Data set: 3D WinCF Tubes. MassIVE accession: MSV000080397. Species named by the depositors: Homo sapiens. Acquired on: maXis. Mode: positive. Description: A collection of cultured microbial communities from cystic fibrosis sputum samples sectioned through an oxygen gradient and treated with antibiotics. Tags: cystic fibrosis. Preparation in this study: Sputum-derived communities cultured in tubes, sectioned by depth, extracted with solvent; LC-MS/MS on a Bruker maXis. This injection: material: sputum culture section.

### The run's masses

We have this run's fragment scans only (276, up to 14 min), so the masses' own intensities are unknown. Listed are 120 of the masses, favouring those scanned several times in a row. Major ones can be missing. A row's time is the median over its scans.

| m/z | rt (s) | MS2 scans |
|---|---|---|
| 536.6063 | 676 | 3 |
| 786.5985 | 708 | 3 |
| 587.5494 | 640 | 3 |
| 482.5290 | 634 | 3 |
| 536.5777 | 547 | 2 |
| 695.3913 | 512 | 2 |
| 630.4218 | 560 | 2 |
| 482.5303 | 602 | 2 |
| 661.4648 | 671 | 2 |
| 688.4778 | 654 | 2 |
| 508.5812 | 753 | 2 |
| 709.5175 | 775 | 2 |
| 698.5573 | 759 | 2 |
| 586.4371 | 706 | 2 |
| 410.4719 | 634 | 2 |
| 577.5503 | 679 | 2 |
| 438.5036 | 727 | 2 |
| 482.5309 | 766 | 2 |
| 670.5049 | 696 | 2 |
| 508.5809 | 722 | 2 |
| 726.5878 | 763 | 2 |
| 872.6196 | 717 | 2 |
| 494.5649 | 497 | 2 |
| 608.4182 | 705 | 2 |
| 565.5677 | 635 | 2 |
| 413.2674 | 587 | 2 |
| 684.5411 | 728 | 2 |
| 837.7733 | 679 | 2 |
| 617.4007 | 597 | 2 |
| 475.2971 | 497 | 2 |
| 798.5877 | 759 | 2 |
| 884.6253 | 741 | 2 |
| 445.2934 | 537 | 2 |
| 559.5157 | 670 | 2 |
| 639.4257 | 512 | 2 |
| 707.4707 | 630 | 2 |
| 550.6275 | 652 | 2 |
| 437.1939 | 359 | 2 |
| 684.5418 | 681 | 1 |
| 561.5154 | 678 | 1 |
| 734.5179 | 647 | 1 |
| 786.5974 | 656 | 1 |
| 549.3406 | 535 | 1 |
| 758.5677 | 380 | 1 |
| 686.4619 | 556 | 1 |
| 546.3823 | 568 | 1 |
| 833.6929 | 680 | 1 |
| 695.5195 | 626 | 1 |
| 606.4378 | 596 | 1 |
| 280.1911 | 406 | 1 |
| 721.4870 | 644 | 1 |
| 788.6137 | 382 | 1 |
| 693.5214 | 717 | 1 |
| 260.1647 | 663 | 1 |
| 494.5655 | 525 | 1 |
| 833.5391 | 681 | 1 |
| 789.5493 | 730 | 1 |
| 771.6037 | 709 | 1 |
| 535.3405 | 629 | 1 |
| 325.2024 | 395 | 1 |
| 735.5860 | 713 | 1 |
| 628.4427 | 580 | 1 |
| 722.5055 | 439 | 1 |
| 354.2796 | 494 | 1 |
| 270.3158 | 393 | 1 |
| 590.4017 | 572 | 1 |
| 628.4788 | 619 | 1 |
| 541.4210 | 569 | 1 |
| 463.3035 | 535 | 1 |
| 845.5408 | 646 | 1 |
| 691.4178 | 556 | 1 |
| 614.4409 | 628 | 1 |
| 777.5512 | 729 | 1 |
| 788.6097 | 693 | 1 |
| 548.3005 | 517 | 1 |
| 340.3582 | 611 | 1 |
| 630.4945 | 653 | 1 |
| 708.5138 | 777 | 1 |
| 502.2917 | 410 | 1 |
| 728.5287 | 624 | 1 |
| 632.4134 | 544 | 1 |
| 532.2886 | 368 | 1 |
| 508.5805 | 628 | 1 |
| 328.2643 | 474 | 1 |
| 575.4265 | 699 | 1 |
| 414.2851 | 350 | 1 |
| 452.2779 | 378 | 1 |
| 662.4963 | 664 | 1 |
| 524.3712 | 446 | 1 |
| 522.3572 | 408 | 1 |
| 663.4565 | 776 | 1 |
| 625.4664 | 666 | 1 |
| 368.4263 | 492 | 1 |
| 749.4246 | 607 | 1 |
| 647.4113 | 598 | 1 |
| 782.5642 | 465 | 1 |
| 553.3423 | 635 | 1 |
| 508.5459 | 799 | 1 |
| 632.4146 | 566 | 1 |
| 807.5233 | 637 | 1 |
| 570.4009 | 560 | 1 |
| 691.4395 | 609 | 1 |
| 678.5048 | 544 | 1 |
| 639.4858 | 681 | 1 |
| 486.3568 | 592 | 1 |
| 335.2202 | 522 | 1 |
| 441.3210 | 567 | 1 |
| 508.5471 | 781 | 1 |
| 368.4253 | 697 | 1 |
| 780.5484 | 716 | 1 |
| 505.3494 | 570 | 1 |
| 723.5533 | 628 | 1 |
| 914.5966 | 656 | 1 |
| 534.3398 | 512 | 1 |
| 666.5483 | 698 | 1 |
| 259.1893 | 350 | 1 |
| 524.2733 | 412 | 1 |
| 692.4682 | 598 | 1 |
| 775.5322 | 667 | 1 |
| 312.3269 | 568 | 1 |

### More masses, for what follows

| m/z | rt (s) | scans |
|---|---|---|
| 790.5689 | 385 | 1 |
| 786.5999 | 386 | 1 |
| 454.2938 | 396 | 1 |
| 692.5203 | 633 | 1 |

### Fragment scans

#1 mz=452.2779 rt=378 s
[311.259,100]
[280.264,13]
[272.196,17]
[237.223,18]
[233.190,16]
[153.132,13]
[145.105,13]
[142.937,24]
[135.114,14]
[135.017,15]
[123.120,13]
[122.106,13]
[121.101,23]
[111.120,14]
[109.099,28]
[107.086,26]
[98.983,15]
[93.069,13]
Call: LPE 16:1, C21H42NO7P, [M+H]+; lysophosphatidylethanolamine by its class-specific fragments.
Peaks: m/z 93.069 C7H9+; m/z 98.983 H4O4P+; m/z 107.086 C8H11+; m/z 121.101 C9H13+; m/z 233.190 C16H25O+; m/z 280.264 C18H34NO+; m/z 311.259 C19H35O3+

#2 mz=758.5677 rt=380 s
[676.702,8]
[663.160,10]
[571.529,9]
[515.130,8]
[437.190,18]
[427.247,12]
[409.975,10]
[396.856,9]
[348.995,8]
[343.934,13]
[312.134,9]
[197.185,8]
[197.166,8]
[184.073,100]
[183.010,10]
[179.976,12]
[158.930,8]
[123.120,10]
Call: [M+H]+ of PC 34:2, C42H80NO8P (rule-based lipid annotation).
Peaks: m/z 184.073 C5H15NO4P+; m/z 312.134 C15H23NO4P+; m/z 571.529 C35H71O5+

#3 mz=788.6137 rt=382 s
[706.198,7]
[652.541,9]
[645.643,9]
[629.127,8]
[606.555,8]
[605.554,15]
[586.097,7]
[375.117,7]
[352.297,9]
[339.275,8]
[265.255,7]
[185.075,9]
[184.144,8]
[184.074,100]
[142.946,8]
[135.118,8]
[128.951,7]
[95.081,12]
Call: PC 36:1, C44H86NO8P, [M+H]+; phosphatidylcholine by its class-specific fragments.
Peaks: m/z 652.541 C39H75NO4P+

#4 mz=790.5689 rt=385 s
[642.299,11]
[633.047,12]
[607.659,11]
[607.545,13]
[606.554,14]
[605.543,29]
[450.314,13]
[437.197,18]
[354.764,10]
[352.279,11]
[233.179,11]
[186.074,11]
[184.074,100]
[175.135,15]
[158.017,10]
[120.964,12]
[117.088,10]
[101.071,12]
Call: Tentatively the lipid PC O-38:6;O (C46H82NO8P, [M+H-H2O]+). This scan alone may not settle the call.
Peaks: m/z 186.074 C8H12NO4+; m/z 450.314 C26H45NO3P+

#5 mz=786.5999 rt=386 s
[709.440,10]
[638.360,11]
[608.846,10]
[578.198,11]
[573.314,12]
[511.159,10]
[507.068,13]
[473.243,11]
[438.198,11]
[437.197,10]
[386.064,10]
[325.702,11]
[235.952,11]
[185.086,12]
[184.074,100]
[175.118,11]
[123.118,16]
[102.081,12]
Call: PC 36:2, C44H84NO8P, [M+H]+; phosphatidylcholine by its class-specific fragments.

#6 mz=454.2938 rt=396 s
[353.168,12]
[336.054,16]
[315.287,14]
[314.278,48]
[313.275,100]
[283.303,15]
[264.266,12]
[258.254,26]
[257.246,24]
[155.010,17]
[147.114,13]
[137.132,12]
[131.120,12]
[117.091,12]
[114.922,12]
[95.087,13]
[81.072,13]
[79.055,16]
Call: Fragments are those of a lysophosphatidylethanolamine. Mass fits LPE 16:0, C21H44NO7P, as [M+H]+. The spectrum gives chain length, not branching or attachment site.
Peaks: m/z 117.091 C6H13O2+; m/z 137.132 C10H17+; m/z 155.010 C3H8O5P+; m/z 257.246 C16H33O2+; m/z 264.266 C18H34N+; m/z 313.275 C19H37O3+; m/z 315.287 C19H39O3+

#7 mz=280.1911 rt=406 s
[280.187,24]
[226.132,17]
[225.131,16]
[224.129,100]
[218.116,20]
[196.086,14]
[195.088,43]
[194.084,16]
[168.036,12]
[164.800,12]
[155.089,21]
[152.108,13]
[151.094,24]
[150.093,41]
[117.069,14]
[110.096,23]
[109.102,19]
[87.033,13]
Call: Ion C16H26NO3+, likely [M+H]+ of C16H25NO3; structure open.

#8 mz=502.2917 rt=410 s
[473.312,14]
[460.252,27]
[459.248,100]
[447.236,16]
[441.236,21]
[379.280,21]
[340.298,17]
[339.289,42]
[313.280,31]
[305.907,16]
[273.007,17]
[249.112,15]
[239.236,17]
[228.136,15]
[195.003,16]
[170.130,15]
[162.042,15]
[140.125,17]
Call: Probably LPE 18:1, C23H46NO7P, as [M+Na]+.
Peaks: m/z 239.236 C16H31O+; m/z 249.112 C14H17O4+; m/z 379.280 C21H40NaO4+; m/z 441.236 C21H39NaO6P+ loss of C2H7NO; m/z 459.248 C21H41NaO7P+ loss of C2H5N

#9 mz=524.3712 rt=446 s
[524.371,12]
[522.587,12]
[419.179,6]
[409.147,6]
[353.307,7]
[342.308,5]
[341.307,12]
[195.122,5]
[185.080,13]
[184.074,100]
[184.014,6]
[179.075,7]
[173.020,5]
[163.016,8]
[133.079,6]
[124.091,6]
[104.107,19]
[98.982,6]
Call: LPC 18:0, C26H54NO7P, [M+H]+; lysophosphatidylcholine by its class-specific fragments.
Peaks: m/z 104.107 C5H14NO+; m/z 163.016 C5H8O4P+; m/z 173.020 C3H10O6P+; m/z 184.014 C7H7NO3P+; m/z 524.371 C26H55NO7P+ (precursor)

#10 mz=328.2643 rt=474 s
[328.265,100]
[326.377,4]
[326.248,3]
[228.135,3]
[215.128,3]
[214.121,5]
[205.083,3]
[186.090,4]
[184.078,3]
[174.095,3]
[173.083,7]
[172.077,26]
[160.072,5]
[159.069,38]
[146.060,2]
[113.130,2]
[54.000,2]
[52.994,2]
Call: Ion C22H34NO+, likely [M+H]+ of C22H33NO; structure open. Likely class: Quinolines and derivatives.
Candidates for C22H33NO [M+H]+, with the chance of each: 2-Tridecyl-1H-quinolin-4-one, CCCCCCCCCCCCCc1cc(=O)c2ccccc2[nH]1: 0.32; 2-dodecyl-1-methylquinolin-4-one, CCCCCCCCCCCCc1cc(=O)c2ccccc2n1C: 0.06; other: 0.62
Peaks: m/z 146.060 C9H8NO+; m/z 172.077 C11H10NO+; m/z 186.090 C12H12NO+; m/z 214.121 C14H16NO+; m/z 328.265 C22H34NO+ (precursor)

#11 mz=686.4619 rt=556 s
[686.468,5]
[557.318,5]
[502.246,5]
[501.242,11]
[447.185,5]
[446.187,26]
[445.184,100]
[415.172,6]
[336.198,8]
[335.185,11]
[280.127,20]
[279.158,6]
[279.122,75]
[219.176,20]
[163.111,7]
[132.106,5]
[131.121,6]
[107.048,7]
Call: Ion C40H64NO8+, likely [M+NH4]+ of C40H60O8; structure open. Likely class: Benzene and substituted derivatives.
Candidates for C40H60O8 [M+NH4]+, with the chance of each: CC(COC=O)(COC(=O)CCc1cc(C(C)(C)C)c(O)c(C(C)(C)C)c1)COC(=O)CCc1cc(C(C)(C)C)c(O)c(C(C)(C)C)c1: 0.08; CC(C)(C)c1cc(CCC(=O)OCC2(COC(=O)CCc3cc(C(C)(C)C)c(O)c(C(C)(C)C)c3)COCOC2)cc(C(C)(C)C)c1O (in silico): 0.04; other: 0.88
Peaks: m/z 107.048 C7H7O+; m/z 163.111 C11H15O+; m/z 279.122 C15H19O5+; m/z 279.158 C16H23O4+; m/z 335.185 C19H27O5+; m/z 415.172 C23H27O7+; m/z 445.184 C24H29O8+; m/z 501.242 C28H37O8+; m/z 686.468 C40H64NO8+ (precursor)

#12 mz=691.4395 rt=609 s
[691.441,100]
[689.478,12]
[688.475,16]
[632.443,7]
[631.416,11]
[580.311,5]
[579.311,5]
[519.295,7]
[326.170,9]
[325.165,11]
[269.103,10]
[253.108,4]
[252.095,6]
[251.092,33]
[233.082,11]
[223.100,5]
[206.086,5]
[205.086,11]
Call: Ion C37H64NaO10+, likely [M+Na]+ of C37H64O10; structure open. This scan alone may not settle the call.
Peaks: m/z 205.086 C12H13O3+; m/z 251.092 C13H15O5+; m/z 253.108 C13H17O5+; m/z 269.103 C13H17O6+; m/z 325.165 C17H25O6+; m/z 519.295 C27H44NaO8+; m/z 579.311 C29H48NaO10+; m/z 631.416 C35H60NaO8+ loss of C2H4O2; m/z 691.441 C37H64NaO10+ (precursor)

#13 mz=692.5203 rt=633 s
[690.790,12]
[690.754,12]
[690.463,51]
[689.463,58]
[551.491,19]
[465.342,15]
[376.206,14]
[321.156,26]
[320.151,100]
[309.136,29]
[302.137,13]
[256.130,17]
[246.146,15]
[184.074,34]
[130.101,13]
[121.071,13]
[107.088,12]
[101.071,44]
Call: Tentatively the lipid PC 29:0 (C37H74NO8P, [M+H]+).

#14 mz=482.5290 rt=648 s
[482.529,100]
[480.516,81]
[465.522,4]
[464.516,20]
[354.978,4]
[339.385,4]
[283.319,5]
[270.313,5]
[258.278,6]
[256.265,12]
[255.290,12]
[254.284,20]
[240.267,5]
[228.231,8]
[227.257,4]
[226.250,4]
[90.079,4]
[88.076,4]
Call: Ion C32H68NO+, likely [M+H]+ of C32H67NO; structure open.

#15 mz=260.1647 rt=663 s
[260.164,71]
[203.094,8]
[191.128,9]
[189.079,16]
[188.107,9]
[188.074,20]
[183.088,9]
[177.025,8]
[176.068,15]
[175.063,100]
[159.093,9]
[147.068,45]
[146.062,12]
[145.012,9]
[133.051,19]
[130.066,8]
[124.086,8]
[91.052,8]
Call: [M+H]+ of C16H21NO2; best candidate, uncertain: 2-heptyl-3-hydroxy-4(1H)-Quinolone, CCCCCCCc1nc2ccccc2c(O)c1O. Likely class: Quinolines and derivatives.
Candidates for C16H21NO2 [M+H]+, with the chance of each: 2-heptyl-3-hydroxy-4(1H)-Quinolone, CCCCCCCc1nc2ccccc2c(O)c1O: 0.54; other: 0.46
Peaks: m/z 130.066 C9H8N+; m/z 188.107 C12H14NO+ loss of C4H8O; m/z 260.164 C16H22NO2+ (precursor)

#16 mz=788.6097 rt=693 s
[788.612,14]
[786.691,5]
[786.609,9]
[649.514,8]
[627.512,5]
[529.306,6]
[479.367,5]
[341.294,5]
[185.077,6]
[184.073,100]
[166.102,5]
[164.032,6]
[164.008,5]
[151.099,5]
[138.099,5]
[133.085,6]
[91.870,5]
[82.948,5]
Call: Probably PC 36:1, C44H86NO8P, as [M+H]+. This scan alone may not settle the call.
Peaks: m/z 184.073 C5H15NO4P+; m/z 649.514 C36H74O7P+; m/z 788.612 C44H87NO8P+ (precursor)

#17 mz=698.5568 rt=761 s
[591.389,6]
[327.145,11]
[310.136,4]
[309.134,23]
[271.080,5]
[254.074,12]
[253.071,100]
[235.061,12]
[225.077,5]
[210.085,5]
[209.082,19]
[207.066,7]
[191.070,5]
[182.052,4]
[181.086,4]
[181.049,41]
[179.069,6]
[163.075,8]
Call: Ion C40H76NO8+, likely [M+NH4]+ of C40H72O8; structure open.
Peaks: m/z 163.075 C10H11O2+; m/z 179.069 C10H11O3+; m/z 181.049 C9H9O4+; m/z 191.070 C11H11O3+; m/z 209.082 C11H13O4+; m/z 225.077 C11H13O5+; m/z 235.061 C12H11O5+; m/z 253.071 C12H13O6+; m/z 271.080 C12H15O7+

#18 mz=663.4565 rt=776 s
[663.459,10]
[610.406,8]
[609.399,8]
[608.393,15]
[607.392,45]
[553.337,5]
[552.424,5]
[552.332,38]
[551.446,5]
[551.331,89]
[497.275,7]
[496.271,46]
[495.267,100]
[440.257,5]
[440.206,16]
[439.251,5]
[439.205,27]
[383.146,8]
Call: C42H63O4P, [M+H]+: Tris(2,4-di-tert-butylphenyl)phosphate or an isomer (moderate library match). CC(C)(C)c1ccc(OP(=O)(Oc2ccc(C(C)(C)C)cc2C(C)(C)C)Oc2ccc(C(C)(C)C)cc2C(C)(C)C)c(C(C)(C)C)c1. Class: Organic acids and derivatives > Organic phosphoric acids and derivatives.
Peaks: m/z 439.205 C26H32O4P+; m/z 495.267 C30H40O4P+; m/z 551.331 C34H48O4P+; m/z 607.392 C38H56O4P+ loss of C4H8; m/z 663.459 C42H64O4P+ (precursor)

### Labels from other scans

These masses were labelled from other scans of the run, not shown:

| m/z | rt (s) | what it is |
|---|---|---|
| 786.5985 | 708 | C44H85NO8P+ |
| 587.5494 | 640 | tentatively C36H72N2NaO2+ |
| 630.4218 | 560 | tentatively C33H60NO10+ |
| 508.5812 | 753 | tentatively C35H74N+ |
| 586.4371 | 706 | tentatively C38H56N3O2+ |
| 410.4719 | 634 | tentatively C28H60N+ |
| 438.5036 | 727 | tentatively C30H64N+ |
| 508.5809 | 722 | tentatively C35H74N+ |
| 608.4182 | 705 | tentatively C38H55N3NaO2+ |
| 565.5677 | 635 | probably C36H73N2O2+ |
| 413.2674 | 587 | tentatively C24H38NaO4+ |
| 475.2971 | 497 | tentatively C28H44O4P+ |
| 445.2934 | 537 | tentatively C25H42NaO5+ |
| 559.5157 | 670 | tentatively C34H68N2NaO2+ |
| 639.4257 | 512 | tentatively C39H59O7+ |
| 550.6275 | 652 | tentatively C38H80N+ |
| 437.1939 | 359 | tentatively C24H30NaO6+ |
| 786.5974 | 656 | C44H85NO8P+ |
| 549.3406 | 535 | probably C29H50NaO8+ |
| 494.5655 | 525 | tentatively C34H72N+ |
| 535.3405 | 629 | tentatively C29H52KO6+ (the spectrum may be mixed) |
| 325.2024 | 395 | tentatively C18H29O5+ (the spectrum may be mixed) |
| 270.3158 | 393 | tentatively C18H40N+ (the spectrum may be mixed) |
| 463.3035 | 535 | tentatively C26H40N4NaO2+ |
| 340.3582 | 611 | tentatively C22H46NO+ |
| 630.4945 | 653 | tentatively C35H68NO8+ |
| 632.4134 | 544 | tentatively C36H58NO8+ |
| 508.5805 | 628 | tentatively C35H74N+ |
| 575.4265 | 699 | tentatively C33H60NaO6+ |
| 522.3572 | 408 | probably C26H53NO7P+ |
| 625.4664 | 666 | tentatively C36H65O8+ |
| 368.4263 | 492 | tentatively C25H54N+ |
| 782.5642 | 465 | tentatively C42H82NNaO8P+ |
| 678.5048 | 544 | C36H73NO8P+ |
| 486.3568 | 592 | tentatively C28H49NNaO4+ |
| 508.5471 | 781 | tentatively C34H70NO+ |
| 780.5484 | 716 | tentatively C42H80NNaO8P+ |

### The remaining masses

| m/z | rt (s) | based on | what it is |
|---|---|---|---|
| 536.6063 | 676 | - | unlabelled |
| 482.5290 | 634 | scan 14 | probably C32H67NO [M+H]+ |
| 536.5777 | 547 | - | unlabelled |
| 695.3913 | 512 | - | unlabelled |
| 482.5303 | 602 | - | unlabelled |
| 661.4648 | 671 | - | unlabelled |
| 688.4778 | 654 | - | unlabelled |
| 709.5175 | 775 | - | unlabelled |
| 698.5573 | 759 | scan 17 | probably C40H72O8 [M+NH4]+ |
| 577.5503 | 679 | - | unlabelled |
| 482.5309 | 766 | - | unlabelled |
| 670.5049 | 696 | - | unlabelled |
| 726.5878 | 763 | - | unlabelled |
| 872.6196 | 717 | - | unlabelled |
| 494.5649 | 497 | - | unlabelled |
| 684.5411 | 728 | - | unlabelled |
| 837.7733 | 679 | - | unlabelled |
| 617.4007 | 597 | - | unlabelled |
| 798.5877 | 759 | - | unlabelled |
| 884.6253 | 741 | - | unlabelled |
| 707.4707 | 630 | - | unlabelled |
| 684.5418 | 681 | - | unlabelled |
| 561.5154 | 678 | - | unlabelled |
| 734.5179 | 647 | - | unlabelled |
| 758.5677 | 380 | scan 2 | PC 34:2, C42H80NO8P [M+H]+ |
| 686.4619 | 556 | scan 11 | probably C40H60O8 [M+NH4]+ |
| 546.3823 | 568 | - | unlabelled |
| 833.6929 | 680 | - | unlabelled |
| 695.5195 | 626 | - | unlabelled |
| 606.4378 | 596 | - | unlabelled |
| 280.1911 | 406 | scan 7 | probably C16H25NO3 [M+H]+ |
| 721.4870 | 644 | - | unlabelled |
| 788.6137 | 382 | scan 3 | PC 36:1, C44H86NO8P [M+H]+ |
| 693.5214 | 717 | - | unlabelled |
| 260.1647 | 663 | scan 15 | tentatively 2-heptyl-3-hydroxy-4(1H)-Quinolone, C16H21NO2 [M+H]+ |
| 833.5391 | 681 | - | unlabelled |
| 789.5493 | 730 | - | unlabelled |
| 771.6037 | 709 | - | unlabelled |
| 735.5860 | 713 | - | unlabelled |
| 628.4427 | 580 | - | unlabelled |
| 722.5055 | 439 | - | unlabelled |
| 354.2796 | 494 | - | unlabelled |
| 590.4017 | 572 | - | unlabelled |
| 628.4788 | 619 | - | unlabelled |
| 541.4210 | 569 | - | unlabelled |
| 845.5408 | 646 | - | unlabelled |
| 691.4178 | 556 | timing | probably [M+Na]+ of the molecule that gives 686.4619 (C40H60O8) |
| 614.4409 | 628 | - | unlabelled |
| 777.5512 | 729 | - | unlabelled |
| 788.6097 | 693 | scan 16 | likely PC 36:1, C44H86NO8P [M+H]+ |
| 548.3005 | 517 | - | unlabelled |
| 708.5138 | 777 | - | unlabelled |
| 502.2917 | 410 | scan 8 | likely LPE 18:1, C23H46NO7P [M+Na]+ |
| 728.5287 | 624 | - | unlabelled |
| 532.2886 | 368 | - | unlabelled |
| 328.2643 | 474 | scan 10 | probably C22H33NO [M+H]+ |
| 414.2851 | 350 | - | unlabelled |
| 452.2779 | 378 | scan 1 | LPE 16:1, C21H42NO7P [M+H]+ |
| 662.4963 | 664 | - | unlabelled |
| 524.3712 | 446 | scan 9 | LPC 18:0, C26H54NO7P [M+H]+ |
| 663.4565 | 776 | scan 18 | tentatively Tris(2,4-di-tert-butylphenyl)phosphate or an isomer, C42H63O4P [M+H]+, usually a lab contaminant |
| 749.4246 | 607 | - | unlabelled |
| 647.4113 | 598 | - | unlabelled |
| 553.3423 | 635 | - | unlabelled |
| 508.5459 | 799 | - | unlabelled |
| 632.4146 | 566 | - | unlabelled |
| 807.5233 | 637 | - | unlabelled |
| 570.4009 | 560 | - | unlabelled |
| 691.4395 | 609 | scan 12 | probably C37H64O10 [M+Na]+ |
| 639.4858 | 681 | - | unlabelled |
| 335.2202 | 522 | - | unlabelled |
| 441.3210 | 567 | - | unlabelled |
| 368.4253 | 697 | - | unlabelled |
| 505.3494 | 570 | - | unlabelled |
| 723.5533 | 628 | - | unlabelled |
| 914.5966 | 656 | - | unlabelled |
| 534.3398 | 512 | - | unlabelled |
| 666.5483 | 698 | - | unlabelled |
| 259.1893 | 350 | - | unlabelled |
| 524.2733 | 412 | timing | probably [M+2Na-H]+ of the molecule that gives 502.2917 (likely LPE 18:1) |
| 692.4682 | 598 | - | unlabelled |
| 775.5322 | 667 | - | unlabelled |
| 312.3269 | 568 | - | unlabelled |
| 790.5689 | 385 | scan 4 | tentatively PC O-38:6;O, C46H82NO8P [M+H-H2O]+ |
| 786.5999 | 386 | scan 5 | PC 36:2, C44H84NO8P [M+H]+ |
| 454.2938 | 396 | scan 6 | LPE 16:0, C21H44NO7P [M+H]+ |
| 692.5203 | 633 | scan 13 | tentatively PC 29:0, C37H74NO8P [M+H]+ |

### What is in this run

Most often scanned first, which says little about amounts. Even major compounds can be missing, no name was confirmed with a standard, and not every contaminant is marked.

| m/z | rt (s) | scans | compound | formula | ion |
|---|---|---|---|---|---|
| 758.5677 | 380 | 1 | PC 34:2 | C42H80NO8P | [M+H]+ |
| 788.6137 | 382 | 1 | PC 36:1 | C44H86NO8P | [M+H]+ |
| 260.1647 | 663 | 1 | tentatively 2-heptyl-3-hydroxy-4(1H)-Quinolone | C16H21NO2 | [M+H]+ |
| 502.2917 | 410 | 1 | likely LPE 18:1 | C23H46NO7P | [M+Na]+ |
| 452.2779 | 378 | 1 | LPE 16:1 | C21H42NO7P | [M+H]+ |
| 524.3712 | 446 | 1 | LPC 18:0 | C26H54NO7P | [M+H]+ |
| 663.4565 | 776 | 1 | tentatively Tris(2,4-di-tert-butylphenyl)phosphate or an isomer, usually a lab contaminant | C42H63O4P | [M+H]+ |
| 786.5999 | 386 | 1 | PC 36:2 | C44H84NO8P | [M+H]+ |
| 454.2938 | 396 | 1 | LPE 16:0 | C21H44NO7P | [M+H]+ |
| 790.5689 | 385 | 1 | tentatively PC O-38:6;O | C46H82NO8P | [M+H-H2O]+ |
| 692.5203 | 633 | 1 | tentatively PC 29:0 | C37H74NO8P | [M+H]+ |